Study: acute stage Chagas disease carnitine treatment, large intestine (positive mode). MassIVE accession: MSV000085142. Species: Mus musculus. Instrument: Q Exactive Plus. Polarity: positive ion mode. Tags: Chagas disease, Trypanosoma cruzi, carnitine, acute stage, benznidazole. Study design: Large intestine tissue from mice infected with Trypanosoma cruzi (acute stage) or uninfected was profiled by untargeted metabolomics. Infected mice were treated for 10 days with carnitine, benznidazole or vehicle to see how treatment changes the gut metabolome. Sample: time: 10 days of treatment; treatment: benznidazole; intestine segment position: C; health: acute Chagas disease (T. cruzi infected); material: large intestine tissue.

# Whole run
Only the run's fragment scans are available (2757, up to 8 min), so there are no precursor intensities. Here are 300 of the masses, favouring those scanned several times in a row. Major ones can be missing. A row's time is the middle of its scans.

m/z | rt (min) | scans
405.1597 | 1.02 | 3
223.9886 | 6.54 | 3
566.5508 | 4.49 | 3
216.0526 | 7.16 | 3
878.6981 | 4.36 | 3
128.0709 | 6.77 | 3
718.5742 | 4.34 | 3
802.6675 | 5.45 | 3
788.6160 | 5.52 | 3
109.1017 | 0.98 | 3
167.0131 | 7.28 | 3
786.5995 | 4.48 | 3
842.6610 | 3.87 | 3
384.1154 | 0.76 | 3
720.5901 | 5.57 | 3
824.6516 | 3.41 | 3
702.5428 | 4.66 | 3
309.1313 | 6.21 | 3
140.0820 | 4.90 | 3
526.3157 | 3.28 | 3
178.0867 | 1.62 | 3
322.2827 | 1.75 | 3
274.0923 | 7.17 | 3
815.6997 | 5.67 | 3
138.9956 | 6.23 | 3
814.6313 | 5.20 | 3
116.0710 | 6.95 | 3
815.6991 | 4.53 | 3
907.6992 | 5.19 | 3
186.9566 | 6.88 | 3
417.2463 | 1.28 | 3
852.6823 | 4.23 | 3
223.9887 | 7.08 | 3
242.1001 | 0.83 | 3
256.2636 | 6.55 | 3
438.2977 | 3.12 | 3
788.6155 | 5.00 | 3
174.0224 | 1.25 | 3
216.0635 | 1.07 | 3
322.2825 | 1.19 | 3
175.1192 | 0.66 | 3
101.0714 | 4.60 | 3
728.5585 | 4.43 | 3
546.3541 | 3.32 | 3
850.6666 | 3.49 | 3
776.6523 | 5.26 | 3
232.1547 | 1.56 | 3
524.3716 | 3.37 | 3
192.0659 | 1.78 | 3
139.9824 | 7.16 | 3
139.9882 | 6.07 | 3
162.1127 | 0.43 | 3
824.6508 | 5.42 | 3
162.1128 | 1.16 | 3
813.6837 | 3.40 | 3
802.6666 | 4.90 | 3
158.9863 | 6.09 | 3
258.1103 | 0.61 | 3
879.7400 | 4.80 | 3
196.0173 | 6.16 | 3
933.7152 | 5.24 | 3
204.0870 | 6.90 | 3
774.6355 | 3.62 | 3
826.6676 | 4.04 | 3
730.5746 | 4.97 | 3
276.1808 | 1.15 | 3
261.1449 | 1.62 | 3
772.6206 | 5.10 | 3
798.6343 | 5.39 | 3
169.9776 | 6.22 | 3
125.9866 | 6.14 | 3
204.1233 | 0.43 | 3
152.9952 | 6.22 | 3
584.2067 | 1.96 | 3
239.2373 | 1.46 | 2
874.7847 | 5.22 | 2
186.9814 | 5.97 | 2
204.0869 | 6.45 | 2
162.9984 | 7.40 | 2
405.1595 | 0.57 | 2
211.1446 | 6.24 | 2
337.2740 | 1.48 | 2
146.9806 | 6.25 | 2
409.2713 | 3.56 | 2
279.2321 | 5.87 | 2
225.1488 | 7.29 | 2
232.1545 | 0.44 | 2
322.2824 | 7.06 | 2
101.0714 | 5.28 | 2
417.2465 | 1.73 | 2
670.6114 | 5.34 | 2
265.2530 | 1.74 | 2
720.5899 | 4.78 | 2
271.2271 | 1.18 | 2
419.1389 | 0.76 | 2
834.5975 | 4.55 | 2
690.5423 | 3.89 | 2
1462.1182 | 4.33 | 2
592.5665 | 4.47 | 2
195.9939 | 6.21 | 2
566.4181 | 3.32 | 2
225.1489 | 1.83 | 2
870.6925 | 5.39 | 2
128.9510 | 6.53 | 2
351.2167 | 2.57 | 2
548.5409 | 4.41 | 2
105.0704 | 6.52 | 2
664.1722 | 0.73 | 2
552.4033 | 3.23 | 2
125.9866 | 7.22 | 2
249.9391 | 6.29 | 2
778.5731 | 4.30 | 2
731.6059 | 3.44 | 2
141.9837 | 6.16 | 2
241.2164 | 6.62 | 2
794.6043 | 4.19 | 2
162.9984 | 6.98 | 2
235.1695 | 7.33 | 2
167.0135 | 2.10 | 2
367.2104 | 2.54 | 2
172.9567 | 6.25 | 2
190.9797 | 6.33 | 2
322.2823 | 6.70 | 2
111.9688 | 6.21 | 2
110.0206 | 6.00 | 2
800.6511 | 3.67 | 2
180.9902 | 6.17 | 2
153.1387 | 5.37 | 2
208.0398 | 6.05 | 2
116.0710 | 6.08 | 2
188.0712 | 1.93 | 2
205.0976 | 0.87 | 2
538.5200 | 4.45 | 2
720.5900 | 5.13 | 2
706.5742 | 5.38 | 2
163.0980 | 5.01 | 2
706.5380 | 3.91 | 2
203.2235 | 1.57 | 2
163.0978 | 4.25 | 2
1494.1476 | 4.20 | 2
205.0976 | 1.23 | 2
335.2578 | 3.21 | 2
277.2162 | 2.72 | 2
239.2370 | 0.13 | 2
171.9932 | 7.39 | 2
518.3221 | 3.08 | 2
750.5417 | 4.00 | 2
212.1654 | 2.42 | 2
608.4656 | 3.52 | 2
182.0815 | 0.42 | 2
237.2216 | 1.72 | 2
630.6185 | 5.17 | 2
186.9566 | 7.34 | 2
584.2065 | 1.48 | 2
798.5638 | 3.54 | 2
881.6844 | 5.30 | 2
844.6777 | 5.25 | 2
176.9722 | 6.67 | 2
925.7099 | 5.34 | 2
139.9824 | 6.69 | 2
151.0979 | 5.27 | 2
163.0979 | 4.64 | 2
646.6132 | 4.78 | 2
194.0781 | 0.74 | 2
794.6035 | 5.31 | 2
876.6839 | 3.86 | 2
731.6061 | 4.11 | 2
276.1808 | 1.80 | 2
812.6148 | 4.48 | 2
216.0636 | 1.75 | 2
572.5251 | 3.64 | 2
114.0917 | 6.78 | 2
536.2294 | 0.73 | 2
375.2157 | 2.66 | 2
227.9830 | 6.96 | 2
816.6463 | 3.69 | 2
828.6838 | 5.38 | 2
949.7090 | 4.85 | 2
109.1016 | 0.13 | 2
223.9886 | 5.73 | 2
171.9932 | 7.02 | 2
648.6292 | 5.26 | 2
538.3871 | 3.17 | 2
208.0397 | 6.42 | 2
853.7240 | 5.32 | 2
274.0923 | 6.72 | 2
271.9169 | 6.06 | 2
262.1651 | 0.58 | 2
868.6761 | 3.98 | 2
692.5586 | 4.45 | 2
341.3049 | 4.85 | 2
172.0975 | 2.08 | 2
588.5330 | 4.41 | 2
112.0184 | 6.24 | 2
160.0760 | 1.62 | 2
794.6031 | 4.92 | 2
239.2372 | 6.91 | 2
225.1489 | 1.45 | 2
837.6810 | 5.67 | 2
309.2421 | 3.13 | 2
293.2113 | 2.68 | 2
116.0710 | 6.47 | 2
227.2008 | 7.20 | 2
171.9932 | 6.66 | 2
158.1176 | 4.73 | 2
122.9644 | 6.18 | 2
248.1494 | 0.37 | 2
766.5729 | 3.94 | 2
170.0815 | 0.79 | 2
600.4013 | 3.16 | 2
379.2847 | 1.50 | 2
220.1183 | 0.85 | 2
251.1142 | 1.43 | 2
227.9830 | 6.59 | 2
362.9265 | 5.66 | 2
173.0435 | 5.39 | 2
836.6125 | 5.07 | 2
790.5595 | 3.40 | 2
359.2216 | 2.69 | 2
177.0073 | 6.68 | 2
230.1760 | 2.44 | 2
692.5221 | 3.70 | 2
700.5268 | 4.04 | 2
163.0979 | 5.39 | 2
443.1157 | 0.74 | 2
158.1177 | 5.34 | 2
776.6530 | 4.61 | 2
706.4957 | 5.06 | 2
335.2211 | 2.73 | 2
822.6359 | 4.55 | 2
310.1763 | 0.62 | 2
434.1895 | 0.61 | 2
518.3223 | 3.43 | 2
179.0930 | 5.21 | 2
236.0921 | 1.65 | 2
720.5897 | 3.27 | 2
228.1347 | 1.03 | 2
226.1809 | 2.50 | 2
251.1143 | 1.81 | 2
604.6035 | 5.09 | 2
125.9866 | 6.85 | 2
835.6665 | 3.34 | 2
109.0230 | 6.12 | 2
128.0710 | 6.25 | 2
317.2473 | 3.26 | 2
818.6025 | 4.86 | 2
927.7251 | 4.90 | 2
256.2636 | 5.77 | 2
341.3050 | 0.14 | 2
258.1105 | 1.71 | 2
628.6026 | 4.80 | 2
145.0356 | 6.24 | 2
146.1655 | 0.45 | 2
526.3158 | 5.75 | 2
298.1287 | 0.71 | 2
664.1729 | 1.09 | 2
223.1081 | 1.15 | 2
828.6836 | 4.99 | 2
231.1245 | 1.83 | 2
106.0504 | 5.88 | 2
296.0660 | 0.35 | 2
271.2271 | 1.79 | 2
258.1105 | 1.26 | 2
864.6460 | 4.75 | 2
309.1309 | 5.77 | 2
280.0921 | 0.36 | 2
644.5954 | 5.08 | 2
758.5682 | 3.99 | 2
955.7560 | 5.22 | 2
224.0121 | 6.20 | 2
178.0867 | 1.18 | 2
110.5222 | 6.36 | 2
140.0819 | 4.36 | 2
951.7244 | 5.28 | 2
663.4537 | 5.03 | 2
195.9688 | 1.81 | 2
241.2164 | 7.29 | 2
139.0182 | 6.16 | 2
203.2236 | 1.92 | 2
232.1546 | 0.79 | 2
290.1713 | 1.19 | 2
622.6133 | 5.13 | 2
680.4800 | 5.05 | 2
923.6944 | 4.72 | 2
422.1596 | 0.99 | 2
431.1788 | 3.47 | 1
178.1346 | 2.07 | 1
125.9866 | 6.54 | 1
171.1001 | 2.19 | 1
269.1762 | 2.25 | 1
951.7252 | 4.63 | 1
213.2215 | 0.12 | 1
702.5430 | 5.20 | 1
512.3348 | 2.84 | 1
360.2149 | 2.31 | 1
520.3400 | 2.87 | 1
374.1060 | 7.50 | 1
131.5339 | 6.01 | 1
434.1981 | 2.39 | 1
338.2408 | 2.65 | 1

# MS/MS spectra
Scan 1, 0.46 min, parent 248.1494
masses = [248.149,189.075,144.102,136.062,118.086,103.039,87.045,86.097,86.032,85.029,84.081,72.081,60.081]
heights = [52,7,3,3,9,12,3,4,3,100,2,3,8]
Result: [M+H]+ of CAR 4:0;O, C11H21NO5; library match, given at the level the spectrum supports. Belongs to acylcarnitine.
Fragment ions: 60.081 C3H10N+; 85.029 C4H5O2+; 103.039 C4H7O3+; 144.102 C7H14NO2+; 189.075 C8H13O5+; 248.149 precursor

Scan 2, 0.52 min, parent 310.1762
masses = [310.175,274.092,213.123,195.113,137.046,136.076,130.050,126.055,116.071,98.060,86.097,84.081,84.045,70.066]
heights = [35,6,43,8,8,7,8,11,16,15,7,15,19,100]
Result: [M+H]+ of C15H23N3O4; a weak lead is Pro-Pro-Pro, O=C(O)C1CCCN1C(=O)C1CCCN1C(=O)C1CCCN1 or something close to it. Estimated probability 0.69. Class: Polypeptides.
Fragment ions: 70.066 C4H8N+; 84.045 C4H6NO+; 84.081 C5H10N+; 86.097 C5H12N+; 98.060 C5H8NO+; 116.071 C5H10NO2+; 126.055 C6H8NO2+; 130.050 C5H8NO3+; 136.076 C8H10NO+; 195.113 C10H15N2O2+; 213.123 C10H17N2O3+; 310.175 precursor

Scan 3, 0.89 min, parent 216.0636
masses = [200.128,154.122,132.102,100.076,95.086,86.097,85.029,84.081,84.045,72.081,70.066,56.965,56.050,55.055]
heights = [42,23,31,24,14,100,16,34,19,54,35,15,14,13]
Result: Tentatively glycerol-3-phosphoethanolamine, NCCOP(=O)(O)OCC(O)CO (C5H14NO6P, [M+H]+). This spectrum alone may not be enough to confirm it. Estimated probability 0.57.
Fragment ions: 55.055 C4H7+; 56.050 C3H6N+; 70.066 C4H8N+; 72.081 C4H10N+; 84.045 C4H6NO+; 84.081 C5H10N+; 85.029 C4H5O2+; 86.097 C5H12N+; 100.076 C5H10NO+
Candidates for C5H14NO6P [M+H]+, with the chance of each: glycerol-3-phosphoethanolamine, NCCOP(=O)(O)OCC(O)CO 57%; other 43%

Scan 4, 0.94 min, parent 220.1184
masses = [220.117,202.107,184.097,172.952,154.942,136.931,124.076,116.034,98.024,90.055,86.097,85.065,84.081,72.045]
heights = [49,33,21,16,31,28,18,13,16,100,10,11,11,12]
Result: [M+H]+ of C9H17NO5, probably pantothenic acid, CC(C)(CO)C(O)C(=O)NCCC(=O)O. Estimated probability 0.84.
Fragment ions: 72.045 C3H6NO+; 84.081 C5H10N+; 85.065 C5H9O+; 86.097 C5H12N+; 90.055 C3H8NO2+; 98.024 C4H4NO2+; 116.034 C4H6NO3+ (*C(=O)NCCC(=O)O); 124.076 C7H10NO+; 184.097 C9H14NO3+; 202.107 C9H16NO4+; 220.117 precursor
Candidates for C9H17NO5 [M+H]+, with the chance of each: pantothenic acid, CC(C)(CO)C(O)C(=O)NCCC(=O)O 84%; other 16%

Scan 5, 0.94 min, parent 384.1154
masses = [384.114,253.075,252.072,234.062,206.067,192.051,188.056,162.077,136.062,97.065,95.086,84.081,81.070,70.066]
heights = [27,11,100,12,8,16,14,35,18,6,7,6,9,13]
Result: [M+H]+ of C14H17N5O8. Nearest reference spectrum S-N6-succinyladenosine, O=C(O)CC(Nc1ncnc2c1ncn2C1OC(CO)C(O)C1O)C(=O)O; the fit is partial, so an isomer is as likely. (Nucleosides, nucleotides, and analogues / Purine nucleosides)

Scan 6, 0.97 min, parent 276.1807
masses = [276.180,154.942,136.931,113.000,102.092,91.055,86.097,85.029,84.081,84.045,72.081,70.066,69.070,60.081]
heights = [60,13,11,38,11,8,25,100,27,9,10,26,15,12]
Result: Lipid: CAR 6:0;O (C13H25NO5, [M+H]+).
Fragment ions: 60.081 C3H10N+; 69.070 C5H9+; 70.066 C4H8N+; 72.081 C4H10N+; 84.045 C4H6NO+; 84.081 C5H10N+; 85.029 C4H5O2+; 86.097 C5H12N+; 91.055 C7H7+; 102.092 C5H12NO+; 276.180 precursor

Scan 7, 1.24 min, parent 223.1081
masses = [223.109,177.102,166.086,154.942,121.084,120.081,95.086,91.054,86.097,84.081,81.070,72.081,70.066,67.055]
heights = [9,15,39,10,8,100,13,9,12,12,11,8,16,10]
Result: Likely Glycyl-phenylalanine, NCC(=O)NC(Cc1ccccc1)C(=O)O or a close isomer (C11H14N2O3, [M+H]+). Estimated probability 0.86.
Fragment ions: 67.055 C5H7+; 70.066 C4H8N+; 72.081 C4H10N+; 81.070 C6H9+; 84.081 C5H10N+; 86.097 C5H12N+; 91.054 C7H7+; 95.086 C7H11+; 120.081 C8H10N+; 166.086 C9H12NO2+; 177.102 C10H13N2O+; 223.109 precursor

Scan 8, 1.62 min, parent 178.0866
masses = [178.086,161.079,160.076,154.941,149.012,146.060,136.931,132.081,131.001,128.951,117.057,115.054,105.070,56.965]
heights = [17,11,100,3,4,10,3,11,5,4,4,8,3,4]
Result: [M+H]+ of C10H11NO2, probably 5-Hydroxytryptophol, OCCc1c[nH]c2ccc(O)cc12. Estimated probability 0.82.
Fragment ions: 115.054 C9H7+; 132.081 C9H10N+; 146.060 C9H8NO+; 160.076 C10H10NO+; 178.086 precursor
Candidates for C10H11NO2 [M+H]+, with the chance of each: 5-Hydroxytryptophol, OCCc1c[nH]c2ccc(O)cc12 82%; other 18%

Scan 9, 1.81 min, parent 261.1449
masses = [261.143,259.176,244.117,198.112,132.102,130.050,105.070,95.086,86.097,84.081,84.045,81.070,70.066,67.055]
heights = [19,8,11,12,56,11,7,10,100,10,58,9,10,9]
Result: Level 3: C11H20N2O5 | [M+H]+ | gamma-Glutamylleucine or isomer | OC(=O)C(N)CCC(=O)NC(CC(C)C)C(=O)O. Class: Organic acids and derivatives > Carboxylic acids and derivatives.
Fragment ions: 84.045 C4H6NO+; 86.097 C5H12N+; 130.050 C5H8NO3+; 132.102 C6H14NO2+; 198.112 C10H16NO3+; 244.117 C11H18NO5+; 261.143 precursor

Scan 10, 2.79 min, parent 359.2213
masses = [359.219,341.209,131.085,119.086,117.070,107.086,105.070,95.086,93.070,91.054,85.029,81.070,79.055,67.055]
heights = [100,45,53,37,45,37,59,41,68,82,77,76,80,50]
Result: Level 3: C22H30O4 | [M+H]+ | Canrenoic acid or isomer | CC12CCC(=O)C=C1C=CC1C2CCC2(C)C1CCC2(O)CCC(=O)O.
Fragment ions: 67.055 C5H7+; 79.055 C6H7+; 81.070 C6H9+; 91.054 C7H7+; 93.070 C7H9+; 95.086 C7H11+; 105.070 C8H9+; 107.086 C8H11+; 117.070 C9H9+; 119.086 C9H11+; 131.085 C10H11+; 359.219 precursor

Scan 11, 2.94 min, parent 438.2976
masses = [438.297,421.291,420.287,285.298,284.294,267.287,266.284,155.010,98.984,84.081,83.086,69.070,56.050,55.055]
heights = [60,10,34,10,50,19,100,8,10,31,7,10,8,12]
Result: C21H44NO6P, [M+H]+: LPE O-16:1 or an isomer (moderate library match). The chain is known only by its carbons and double bonds. Class: ether lysophosphatidylethanolamine.
Fragment ions: 83.086 C6H11+; 84.081 C5H10N+; 98.984 H4O4P+; 155.010 C3H8O5P+; 266.284 C18H36N+; 284.294 C18H38NO+; 420.287 C21H43NO5P+; 438.297 precursor

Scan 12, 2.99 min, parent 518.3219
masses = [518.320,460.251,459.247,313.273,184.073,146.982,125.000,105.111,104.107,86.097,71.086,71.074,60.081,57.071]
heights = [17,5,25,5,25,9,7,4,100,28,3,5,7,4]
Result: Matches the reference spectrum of LPC 16:0: C24H50NO7P, ion [M+Na]+.
Fragment ions: 57.071 C4H9+; 60.081 C3H10N+; 71.086 C5H11+; 86.097 C5H12N+; 104.107 C5H14NO+; 146.982 C2H5NaO4P+; 313.273 C19H37O3+; 459.247 C21H41NaO7P+; 518.320 precursor

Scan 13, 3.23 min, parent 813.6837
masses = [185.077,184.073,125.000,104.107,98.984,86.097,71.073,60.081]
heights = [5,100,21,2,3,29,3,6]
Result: [M+H]+ of SM 42:2;O2, C47H93N2O6P (rule-based lipid annotation). Only the total of carbons and double bonds is known.
Fragment ions: 60.081 C3H10N+; 86.097 C5H12N+; 125.000 C2H6O4P+; 184.073 C5H15NO4P+

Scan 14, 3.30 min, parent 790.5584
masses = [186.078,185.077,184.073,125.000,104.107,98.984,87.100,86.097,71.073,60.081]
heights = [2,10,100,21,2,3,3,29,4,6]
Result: Tentatively the lipid PC 34:2;O2 (C42H80NO10P, [M+H]+). Estimated probability 0.63.
Fragment ions: 60.081 C3H10N+; 86.097 C5H12N+; 125.000 C2H6O4P+; 184.073 C5H15NO4P+

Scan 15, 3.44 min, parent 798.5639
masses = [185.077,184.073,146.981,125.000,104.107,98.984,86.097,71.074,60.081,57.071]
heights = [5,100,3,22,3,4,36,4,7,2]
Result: [M+H]+ of PC 36:4;O, C44H80NO9P. Estimated probability 0.94.
Fragment ions: 60.081 C3H10N+; 86.097 C5H12N+; 125.000 C2H6O4P+; 184.073 C5H15NO4P+

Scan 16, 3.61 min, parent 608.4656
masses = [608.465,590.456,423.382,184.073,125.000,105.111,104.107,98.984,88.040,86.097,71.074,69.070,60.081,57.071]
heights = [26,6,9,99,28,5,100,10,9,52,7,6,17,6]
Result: Level 3: LPC 24:0 | C32H66NO7P | [M+H]+.
Fragment ions: 57.071 C4H9+; 60.081 C3H10N+; 69.070 C5H9+; 86.097 C5H12N+; 88.040 C3H6NO2+; 98.984 H4O4P+; 104.107 C5H14NO+; 125.000 C2H6O4P+; 184.073 C5H15NO4P+; 423.382 C27H51O3+; 590.456 C32H65NO6P+; 608.465 precursor

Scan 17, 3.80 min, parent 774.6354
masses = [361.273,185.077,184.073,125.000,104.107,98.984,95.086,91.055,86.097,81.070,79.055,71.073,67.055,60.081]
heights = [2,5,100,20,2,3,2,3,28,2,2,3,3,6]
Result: [M+H]+ of PC O-36:1, C44H88NO7P (rule-based lipid annotation).
Fragment ions: 60.081 C3H10N+; 86.097 C5H12N+; 125.000 C2H6O4P+; 184.073 C5H15NO4P+

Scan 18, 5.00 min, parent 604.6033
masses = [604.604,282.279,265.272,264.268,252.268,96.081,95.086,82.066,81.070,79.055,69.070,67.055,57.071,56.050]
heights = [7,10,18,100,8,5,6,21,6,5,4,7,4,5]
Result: The fragments point to ceramide: Cer 18:1;O2/22:0, C40H79NO3, [M+H-H2O]+. Double-bond positions are not determined.
Fragment ions: 56.050 C3H6N+; 57.071 C4H9+; 67.055 C5H7+; 69.070 C5H9+; 79.055 C6H7+; 81.070 C6H9+; 82.066 C5H8N+; 95.086 C7H11+; 96.081 C6H10N+; 252.268 C17H34N+; 264.268 C18H34N+; 282.279 C18H36NO+; 604.604 precursor

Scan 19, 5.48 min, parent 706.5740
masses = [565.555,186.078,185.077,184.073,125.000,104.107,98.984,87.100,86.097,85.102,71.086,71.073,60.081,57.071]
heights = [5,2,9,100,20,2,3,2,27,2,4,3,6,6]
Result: ether phosphatidylcholine; PC O-31:0; C39H80NO7P; [M+H]+. Sum composition; the individual chains are not resolved.
Fragment ions: 57.071 C4H9+; 60.081 C3H10N+; 86.097 C5H12N+; 125.000 C2H6O4P+; 184.073 C5H15NO4P+; 565.555 C37H73O3+

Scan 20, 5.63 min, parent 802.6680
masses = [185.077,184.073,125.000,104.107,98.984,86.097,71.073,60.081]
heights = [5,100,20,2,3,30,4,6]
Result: Lipid: PC O-38:1 (C46H92NO7P, [M+H]+). Only the total of carbons and double bonds is known.
Fragment ions: 60.081 C3H10N+; 86.097 C5H12N+; 125.000 C2H6O4P+; 184.073 C5H15NO4P+

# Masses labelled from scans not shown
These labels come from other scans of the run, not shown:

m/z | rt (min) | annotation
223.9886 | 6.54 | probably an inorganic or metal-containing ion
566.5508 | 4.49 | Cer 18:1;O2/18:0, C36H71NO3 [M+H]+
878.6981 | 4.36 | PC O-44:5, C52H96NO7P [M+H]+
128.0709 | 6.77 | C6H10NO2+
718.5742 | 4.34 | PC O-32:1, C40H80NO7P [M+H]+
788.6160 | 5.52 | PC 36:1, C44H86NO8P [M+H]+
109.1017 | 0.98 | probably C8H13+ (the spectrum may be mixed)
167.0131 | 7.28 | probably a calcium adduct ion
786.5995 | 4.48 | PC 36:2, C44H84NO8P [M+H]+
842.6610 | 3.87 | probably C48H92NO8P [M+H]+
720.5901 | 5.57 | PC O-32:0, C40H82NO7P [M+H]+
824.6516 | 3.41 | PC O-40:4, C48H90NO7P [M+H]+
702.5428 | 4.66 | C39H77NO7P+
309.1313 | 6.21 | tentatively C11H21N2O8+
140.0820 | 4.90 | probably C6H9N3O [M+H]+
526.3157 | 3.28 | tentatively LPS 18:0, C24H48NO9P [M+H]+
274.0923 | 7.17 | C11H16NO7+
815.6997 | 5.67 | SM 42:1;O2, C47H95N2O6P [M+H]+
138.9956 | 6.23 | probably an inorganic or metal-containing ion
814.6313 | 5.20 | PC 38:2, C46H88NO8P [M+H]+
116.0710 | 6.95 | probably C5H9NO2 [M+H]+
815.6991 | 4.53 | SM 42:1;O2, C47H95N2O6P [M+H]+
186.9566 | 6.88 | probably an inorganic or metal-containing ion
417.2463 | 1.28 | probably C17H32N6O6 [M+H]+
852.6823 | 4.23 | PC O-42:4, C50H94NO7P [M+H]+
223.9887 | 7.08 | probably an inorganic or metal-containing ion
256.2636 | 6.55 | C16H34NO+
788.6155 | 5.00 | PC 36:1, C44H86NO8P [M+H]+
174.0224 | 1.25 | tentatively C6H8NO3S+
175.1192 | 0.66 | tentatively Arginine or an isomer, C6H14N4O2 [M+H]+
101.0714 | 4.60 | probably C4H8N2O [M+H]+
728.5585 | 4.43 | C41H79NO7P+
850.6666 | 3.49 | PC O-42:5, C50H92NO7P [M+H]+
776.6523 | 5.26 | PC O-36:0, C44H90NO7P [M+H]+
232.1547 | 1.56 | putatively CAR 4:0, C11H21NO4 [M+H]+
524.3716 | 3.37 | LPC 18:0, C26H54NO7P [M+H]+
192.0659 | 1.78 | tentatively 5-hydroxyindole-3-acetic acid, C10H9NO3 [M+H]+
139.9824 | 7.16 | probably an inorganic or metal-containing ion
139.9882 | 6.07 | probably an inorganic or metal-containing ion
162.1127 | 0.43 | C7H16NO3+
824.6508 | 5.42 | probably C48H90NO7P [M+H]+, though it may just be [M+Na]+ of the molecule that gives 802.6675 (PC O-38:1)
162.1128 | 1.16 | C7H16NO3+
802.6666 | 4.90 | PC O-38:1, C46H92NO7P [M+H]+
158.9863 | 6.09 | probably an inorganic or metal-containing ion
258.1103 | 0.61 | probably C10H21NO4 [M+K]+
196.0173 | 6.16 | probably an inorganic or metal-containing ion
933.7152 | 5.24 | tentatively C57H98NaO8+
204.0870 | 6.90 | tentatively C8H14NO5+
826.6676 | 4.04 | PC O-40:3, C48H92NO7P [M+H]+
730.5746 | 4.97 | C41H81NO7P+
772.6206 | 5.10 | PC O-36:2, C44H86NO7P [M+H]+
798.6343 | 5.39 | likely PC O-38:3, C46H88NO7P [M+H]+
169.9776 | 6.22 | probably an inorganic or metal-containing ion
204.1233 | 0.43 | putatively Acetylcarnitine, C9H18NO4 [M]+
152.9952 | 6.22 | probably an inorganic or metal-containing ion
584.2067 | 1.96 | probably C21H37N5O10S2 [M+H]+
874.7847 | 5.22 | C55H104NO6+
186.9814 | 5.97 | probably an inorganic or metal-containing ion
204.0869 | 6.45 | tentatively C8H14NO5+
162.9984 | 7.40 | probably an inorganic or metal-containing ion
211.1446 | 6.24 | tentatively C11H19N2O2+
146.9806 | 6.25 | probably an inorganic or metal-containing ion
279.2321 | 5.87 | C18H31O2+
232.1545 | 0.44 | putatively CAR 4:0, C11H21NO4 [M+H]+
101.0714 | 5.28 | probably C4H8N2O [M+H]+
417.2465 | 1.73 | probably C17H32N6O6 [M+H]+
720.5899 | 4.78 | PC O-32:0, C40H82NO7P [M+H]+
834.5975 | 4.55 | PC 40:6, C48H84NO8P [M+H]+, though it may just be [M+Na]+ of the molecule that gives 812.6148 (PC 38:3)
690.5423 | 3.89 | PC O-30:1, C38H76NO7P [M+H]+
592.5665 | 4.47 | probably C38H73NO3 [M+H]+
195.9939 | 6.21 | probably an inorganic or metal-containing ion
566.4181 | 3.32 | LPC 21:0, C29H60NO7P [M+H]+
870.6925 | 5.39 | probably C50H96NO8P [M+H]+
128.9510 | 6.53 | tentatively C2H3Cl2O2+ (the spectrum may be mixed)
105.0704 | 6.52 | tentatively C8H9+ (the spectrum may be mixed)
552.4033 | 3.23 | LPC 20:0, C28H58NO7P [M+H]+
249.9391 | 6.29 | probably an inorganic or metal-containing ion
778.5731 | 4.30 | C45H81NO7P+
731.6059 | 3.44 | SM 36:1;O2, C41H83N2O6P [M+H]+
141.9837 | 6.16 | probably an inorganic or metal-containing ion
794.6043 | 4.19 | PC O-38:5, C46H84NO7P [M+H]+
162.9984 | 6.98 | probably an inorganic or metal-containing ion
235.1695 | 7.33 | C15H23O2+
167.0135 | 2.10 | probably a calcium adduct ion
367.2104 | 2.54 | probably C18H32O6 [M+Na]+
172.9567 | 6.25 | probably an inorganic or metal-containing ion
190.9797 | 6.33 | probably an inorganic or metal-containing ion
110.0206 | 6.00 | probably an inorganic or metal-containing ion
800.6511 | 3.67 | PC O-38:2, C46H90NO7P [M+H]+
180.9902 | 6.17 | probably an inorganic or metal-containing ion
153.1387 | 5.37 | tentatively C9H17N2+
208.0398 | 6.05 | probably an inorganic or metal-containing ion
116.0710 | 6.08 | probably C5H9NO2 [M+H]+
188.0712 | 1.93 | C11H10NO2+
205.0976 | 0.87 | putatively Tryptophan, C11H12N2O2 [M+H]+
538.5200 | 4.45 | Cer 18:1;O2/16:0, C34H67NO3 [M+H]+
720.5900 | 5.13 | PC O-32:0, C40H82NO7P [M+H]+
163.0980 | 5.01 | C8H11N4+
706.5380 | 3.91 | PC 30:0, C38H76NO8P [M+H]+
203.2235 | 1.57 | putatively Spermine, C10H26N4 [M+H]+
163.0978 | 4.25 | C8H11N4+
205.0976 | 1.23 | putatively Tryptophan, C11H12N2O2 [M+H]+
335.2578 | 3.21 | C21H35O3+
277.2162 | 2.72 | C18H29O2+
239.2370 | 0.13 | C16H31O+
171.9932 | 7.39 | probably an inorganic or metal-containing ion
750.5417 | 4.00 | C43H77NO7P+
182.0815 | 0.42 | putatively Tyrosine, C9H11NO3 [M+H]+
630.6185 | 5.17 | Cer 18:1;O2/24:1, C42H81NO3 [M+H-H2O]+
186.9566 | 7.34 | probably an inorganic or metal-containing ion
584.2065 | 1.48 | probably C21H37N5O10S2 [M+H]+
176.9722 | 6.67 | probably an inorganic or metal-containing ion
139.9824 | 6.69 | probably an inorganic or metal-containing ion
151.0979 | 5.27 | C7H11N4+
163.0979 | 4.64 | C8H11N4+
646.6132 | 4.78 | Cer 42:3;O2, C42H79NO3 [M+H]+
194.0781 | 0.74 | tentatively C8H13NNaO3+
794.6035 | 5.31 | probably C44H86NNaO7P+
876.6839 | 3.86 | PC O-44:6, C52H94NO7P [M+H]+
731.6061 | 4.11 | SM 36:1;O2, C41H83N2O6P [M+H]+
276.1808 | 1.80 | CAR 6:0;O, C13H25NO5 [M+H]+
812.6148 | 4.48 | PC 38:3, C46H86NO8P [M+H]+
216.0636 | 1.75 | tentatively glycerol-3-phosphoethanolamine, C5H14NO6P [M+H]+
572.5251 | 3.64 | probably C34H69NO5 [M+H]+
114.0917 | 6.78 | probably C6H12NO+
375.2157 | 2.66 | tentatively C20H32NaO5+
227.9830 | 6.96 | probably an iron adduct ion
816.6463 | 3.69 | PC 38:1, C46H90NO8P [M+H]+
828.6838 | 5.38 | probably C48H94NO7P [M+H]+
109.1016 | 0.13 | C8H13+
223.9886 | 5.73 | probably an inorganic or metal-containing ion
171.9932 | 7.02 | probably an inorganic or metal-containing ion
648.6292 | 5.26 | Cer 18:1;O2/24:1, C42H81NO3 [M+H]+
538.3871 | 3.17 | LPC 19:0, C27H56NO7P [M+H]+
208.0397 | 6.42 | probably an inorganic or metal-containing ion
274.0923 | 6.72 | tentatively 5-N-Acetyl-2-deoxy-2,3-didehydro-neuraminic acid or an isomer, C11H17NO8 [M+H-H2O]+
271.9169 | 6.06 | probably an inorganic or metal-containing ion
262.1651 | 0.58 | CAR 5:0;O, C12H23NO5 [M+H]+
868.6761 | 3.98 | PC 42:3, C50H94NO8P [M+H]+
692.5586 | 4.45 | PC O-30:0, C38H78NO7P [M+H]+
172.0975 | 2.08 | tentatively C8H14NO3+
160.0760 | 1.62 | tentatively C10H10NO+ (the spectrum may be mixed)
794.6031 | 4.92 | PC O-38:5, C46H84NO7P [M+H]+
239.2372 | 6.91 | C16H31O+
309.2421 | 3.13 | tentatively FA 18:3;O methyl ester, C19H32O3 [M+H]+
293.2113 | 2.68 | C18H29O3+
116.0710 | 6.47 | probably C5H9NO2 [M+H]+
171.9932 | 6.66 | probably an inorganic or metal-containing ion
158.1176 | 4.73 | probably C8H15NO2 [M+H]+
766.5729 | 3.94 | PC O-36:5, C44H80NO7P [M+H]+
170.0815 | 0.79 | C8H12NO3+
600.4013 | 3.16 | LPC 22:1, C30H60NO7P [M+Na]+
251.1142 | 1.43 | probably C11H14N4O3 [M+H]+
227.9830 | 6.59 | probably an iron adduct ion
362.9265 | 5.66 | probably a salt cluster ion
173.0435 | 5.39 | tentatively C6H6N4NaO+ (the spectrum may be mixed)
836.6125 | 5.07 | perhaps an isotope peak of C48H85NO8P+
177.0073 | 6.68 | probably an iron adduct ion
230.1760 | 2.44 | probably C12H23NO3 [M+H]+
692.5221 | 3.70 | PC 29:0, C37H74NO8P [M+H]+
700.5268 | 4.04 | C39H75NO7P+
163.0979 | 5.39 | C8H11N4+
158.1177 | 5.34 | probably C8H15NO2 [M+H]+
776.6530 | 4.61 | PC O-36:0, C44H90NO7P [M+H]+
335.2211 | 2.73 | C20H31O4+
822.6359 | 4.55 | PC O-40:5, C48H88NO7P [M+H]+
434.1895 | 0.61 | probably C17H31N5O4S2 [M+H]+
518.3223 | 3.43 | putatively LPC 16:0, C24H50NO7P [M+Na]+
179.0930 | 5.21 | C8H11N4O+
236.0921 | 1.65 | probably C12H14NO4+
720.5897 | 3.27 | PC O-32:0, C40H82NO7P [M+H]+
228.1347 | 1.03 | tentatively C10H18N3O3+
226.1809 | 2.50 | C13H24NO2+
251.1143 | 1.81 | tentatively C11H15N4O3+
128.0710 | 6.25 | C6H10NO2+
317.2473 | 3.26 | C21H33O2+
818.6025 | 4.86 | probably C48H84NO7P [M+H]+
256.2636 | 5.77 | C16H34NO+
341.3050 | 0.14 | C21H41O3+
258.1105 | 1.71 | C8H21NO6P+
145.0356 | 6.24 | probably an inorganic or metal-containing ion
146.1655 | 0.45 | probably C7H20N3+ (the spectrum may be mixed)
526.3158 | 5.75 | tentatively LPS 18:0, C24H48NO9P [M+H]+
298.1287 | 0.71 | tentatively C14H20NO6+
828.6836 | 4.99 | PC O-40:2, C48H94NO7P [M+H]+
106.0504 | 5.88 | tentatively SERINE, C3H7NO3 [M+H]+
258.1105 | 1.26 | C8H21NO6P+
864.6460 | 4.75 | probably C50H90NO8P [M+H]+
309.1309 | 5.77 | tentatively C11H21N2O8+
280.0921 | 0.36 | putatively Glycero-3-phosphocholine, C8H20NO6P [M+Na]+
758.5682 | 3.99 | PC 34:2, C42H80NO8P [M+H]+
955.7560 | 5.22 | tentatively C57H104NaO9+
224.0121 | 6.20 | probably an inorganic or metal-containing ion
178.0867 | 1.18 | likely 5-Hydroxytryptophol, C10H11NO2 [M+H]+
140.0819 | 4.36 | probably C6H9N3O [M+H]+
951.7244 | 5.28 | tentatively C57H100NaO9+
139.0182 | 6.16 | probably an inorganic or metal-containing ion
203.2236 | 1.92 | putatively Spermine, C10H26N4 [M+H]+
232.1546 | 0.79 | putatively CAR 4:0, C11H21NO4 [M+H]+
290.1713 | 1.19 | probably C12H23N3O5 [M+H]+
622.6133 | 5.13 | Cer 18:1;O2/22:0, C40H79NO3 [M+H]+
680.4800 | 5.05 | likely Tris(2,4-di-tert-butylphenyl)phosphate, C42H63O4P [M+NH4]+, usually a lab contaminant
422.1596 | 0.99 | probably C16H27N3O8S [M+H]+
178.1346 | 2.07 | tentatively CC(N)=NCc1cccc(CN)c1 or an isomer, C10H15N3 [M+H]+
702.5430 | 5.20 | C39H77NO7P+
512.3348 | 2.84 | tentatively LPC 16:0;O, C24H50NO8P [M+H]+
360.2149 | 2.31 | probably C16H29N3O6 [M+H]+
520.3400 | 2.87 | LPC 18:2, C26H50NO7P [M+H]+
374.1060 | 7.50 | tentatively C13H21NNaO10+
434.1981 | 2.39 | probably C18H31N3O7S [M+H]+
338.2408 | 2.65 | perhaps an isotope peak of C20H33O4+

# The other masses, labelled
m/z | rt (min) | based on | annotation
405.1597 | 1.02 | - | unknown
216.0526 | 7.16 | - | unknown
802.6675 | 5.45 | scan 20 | PC O-38:1, C46H92NO7P [M+H]+
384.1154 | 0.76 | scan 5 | tentatively S-N6-succinyladenosine or an isomer, C14H17N5O8 [M+H]+
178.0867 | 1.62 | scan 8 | likely 5-Hydroxytryptophol, C10H11NO2 [M+H]+
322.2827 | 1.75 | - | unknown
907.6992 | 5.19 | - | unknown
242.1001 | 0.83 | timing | probably [M+Na]+ of the molecule that gives 220.1183 (likely pantothenic acid)
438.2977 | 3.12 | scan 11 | tentatively LPE O-16:1 or an isomer, C21H44NO6P [M+H]+
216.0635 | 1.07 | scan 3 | tentatively glycerol-3-phosphoethanolamine, C5H14NO6P [M+H]+
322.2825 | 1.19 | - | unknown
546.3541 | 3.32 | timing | probably [M+Na]+ of the molecule that gives 524.3716 (LPC 18:0)
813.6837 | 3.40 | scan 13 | SM 42:2;O2, C47H93N2O6P [M+H]+
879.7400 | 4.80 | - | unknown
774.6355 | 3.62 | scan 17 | PC O-36:1, C44H88NO7P [M+H]+
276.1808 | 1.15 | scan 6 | CAR 6:0;O, C13H25NO5 [M+H]+
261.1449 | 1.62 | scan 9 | tentatively gamma-Glutamylleucine or an isomer, C11H20N2O5 [M+H]+
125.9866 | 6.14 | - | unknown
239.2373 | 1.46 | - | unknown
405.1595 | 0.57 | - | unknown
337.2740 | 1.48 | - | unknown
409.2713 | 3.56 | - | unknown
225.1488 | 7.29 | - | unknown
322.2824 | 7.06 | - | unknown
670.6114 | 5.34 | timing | probably [M+Na]+ of the molecule that gives 648.6292 (Cer 18:1;O2/24:1)
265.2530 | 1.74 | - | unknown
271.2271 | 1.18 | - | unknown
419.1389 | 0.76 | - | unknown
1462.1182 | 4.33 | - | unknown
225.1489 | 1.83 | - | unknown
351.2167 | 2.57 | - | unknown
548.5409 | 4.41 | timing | probably [M+H-H2O]+ of the molecule that gives 566.5508 (Cer 18:1;O2/18:0)
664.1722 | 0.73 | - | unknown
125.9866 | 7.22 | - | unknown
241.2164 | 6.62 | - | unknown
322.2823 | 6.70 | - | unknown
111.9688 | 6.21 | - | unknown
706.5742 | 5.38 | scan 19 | PC O-31:0, C39H80NO7P [M+H]+
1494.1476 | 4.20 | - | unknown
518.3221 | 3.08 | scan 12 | putatively LPC 16:0, C24H50NO7P [M+Na]+
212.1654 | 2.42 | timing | probably [M+H-H2O]+ of the molecule that gives 230.1760 (C12H23NO3)
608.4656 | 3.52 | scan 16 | LPC 24:0, C32H66NO7P [M+H]+
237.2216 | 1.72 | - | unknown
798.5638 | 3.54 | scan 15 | PC 36:4;O, C44H80NO9P [M+H]+
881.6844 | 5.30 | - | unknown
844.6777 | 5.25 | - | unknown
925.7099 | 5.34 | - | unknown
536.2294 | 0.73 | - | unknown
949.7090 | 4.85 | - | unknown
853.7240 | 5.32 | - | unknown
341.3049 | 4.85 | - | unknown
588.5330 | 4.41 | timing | probably [M+Na]+ of the molecule that gives 566.5508 (Cer 18:1;O2/18:0)
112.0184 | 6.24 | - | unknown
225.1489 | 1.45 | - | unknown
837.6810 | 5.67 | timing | probably [M+Na]+ of the molecule that gives 815.6997 (SM 42:1;O2)
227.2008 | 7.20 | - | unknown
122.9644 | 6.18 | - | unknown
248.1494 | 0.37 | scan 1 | putatively CAR 4:0;O, C11H21NO5 [M+H]+
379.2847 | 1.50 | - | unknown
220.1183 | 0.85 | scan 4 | likely pantothenic acid, C9H17NO5 [M+H]+
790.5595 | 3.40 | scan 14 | tentatively PC 34:2;O2, C42H80NO10P [M+H]+
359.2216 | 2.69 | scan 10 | tentatively Canrenoic acid or an isomer, C22H30O4 [M+H]+
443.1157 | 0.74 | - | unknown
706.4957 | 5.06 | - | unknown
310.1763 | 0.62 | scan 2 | tentatively Pro-Pro-Pro or an isomer, C15H23N3O4 [M+H]+
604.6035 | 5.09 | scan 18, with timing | probably [M+H-H2O]+ of the molecule that gives 622.6133 (Cer 18:1;O2/22:0)
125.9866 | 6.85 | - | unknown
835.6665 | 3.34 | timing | probably [M+Na]+ of the molecule that gives 813.6837 (SM 42:2;O2)
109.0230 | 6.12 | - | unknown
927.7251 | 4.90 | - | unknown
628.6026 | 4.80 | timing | probably [M+H-H2O]+ of the molecule that gives 646.6132 (Cer 42:3;O2)
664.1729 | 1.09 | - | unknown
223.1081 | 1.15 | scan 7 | likely Glycyl-phenylalanine or an isomer, C11H14N2O3 [M+H]+
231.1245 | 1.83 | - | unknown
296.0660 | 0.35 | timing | probably [M+K]+ of the molecule that gives 280.0921 (putatively Glycero-3-phosphocholine)
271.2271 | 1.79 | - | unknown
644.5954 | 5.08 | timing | probably [M+Na]+ of the molecule that gives 622.6133 (Cer 18:1;O2/22:0)
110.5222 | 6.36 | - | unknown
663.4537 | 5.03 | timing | probably [M+H]+ of the molecule that gives 680.4800 (likely Tris(2,4-di-tert-butylphenyl)phosphate), usually a lab contaminant
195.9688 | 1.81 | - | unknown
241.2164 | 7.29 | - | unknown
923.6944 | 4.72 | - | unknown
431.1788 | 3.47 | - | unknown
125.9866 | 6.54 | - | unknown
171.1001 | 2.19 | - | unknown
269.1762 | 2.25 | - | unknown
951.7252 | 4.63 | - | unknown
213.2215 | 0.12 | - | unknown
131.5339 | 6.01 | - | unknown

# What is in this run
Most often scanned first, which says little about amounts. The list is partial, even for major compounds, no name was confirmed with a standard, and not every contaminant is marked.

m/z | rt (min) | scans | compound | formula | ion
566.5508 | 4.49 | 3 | Cer 18:1;O2/18:0 | C36H71NO3 | [M+H]+
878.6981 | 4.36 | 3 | PC O-44:5 | C52H96NO7P | [M+H]+
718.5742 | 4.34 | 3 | PC O-32:1 | C40H80NO7P | [M+H]+
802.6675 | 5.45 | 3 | PC O-38:1 | C46H92NO7P | [M+H]+
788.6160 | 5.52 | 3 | PC 36:1 | C44H86NO8P | [M+H]+
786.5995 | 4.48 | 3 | PC 36:2 | C44H84NO8P | [M+H]+
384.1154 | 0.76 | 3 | tentatively S-N6-succinyladenosine or an isomer | C14H17N5O8 | [M+H]+
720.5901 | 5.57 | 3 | PC O-32:0 | C40H82NO7P | [M+H]+
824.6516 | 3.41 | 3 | PC O-40:4 | C48H90NO7P | [M+H]+
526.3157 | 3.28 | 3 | tentatively LPS 18:0 | C24H48NO9P | [M+H]+
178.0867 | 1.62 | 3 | likely 5-Hydroxytryptophol | C10H11NO2 | [M+H]+
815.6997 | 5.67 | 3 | SM 42:1;O2 | C47H95N2O6P | [M+H]+
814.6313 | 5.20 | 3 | PC 38:2 | C46H88NO8P | [M+H]+
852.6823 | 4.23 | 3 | PC O-42:4 | C50H94NO7P | [M+H]+
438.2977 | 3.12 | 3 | tentatively LPE O-16:1 or an isomer | C21H44NO6P | [M+H]+
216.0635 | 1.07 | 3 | tentatively glycerol-3-phosphoethanolamine | C5H14NO6P | [M+H]+
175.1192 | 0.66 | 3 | tentatively Arginine or an isomer | C6H14N4O2 | [M+H]+
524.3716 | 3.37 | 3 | LPC 18:0 | C26H54NO7P | [M+H]+
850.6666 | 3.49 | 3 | PC O-42:5 | C50H92NO7P | [M+H]+
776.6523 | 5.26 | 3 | PC O-36:0 | C44H90NO7P | [M+H]+
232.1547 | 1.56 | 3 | putatively CAR 4:0 | C11H21NO4 | [M+H]+
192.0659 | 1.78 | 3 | tentatively 5-hydroxyindole-3-acetic acid | C10H9NO3 | [M+H]+
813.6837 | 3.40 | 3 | SM 42:2;O2 | C47H93N2O6P | [M+H]+
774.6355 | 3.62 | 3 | PC O-36:1 | C44H88NO7P | [M+H]+
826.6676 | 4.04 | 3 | PC O-40:3 | C48H92NO7P | [M+H]+
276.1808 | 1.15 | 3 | CAR 6:0;O | C13H25NO5 | [M+H]+
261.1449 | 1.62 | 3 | tentatively gamma-Glutamylleucine or an isomer | C11H20N2O5 | [M+H]+
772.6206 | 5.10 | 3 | PC O-36:2 | C44H86NO7P | [M+H]+
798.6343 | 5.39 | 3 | likely PC O-38:3 | C46H88NO7P | [M+H]+
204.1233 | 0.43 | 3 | putatively Acetylcarnitine | C9H18NO4 | [M]+
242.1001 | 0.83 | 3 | likely pantothenic acid | C9H17NO5 | probably [M+Na]+
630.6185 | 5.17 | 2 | Cer 18:1;O2/24:1 | C42H81NO3 | [M+H-H2O]+
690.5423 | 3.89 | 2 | PC O-30:1 | C38H76NO7P | [M+H]+
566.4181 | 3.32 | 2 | LPC 21:0 | C29H60NO7P | [M+H]+
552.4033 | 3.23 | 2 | LPC 20:0 | C28H58NO7P | [M+H]+
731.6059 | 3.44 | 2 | SM 36:1;O2 | C41H83N2O6P | [M+H]+
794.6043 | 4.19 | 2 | PC O-38:5 | C46H84NO7P | [M+H]+
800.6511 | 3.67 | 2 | PC O-38:2 | C46H90NO7P | [M+H]+
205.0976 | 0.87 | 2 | putatively Tryptophan | C11H12N2O2 | [M+H]+
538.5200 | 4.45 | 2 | Cer 18:1;O2/16:0 | C34H67NO3 | [M+H]+
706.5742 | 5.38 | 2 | PC O-31:0 | C39H80NO7P | [M+H]+
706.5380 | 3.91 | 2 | PC 30:0 | C38H76NO8P | [M+H]+
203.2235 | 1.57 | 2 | putatively Spermine | C10H26N4 | [M+H]+
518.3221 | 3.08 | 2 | putatively LPC 16:0 | C24H50NO7P | [M+Na]+
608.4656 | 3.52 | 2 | LPC 24:0 | C32H66NO7P | [M+H]+
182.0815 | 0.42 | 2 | putatively Tyrosine | C9H11NO3 | [M+H]+
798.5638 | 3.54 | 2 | PC 36:4;O | C44H80NO9P | [M+H]+
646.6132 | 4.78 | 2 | Cer 42:3;O2 | C42H79NO3 | [M+H]+
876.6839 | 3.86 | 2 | PC O-44:6 | C52H94NO7P | [M+H]+
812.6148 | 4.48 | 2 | PC 38:3 | C46H86NO8P | [M+H]+
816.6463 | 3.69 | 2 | PC 38:1 | C46H90NO8P | [M+H]+
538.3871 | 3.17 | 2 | LPC 19:0 | C27H56NO7P | [M+H]+
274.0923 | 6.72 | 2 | tentatively 5-N-Acetyl-2-deoxy-2,3-didehydro-neuraminic acid or an isomer | C11H17NO8 | [M+H-H2O]+
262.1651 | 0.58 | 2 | CAR 5:0;O | C12H23NO5 | [M+H]+
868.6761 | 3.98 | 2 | PC 42:3 | C50H94NO8P | [M+H]+
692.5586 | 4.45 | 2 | PC O-30:0 | C38H78NO7P | [M+H]+
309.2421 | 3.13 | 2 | tentatively FA 18:3;O methyl ester | C19H32O3 | [M+H]+
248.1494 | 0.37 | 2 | putatively CAR 4:0;O | C11H21NO5 | [M+H]+
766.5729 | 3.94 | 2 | PC O-36:5 | C44H80NO7P | [M+H]+
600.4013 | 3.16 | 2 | LPC 22:1 | C30H60NO7P | [M+Na]+
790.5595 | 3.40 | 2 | tentatively PC 34:2;O2 | C42H80NO10P | [M+H]+
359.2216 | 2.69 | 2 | tentatively Canrenoic acid or an isomer | C22H30O4 | [M+H]+
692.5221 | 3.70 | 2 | PC 29:0 | C37H74NO8P | [M+H]+
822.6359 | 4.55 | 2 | PC O-40:5 | C48H88NO7P | [M+H]+
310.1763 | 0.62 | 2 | tentatively Pro-Pro-Pro or an isomer | C15H23N3O4 | [M+H]+
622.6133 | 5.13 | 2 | Cer 18:1;O2/22:0 | C40H79NO3 | [M+H]+
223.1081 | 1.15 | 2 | likely Glycyl-phenylalanine or an isomer | C11H14N2O3 | [M+H]+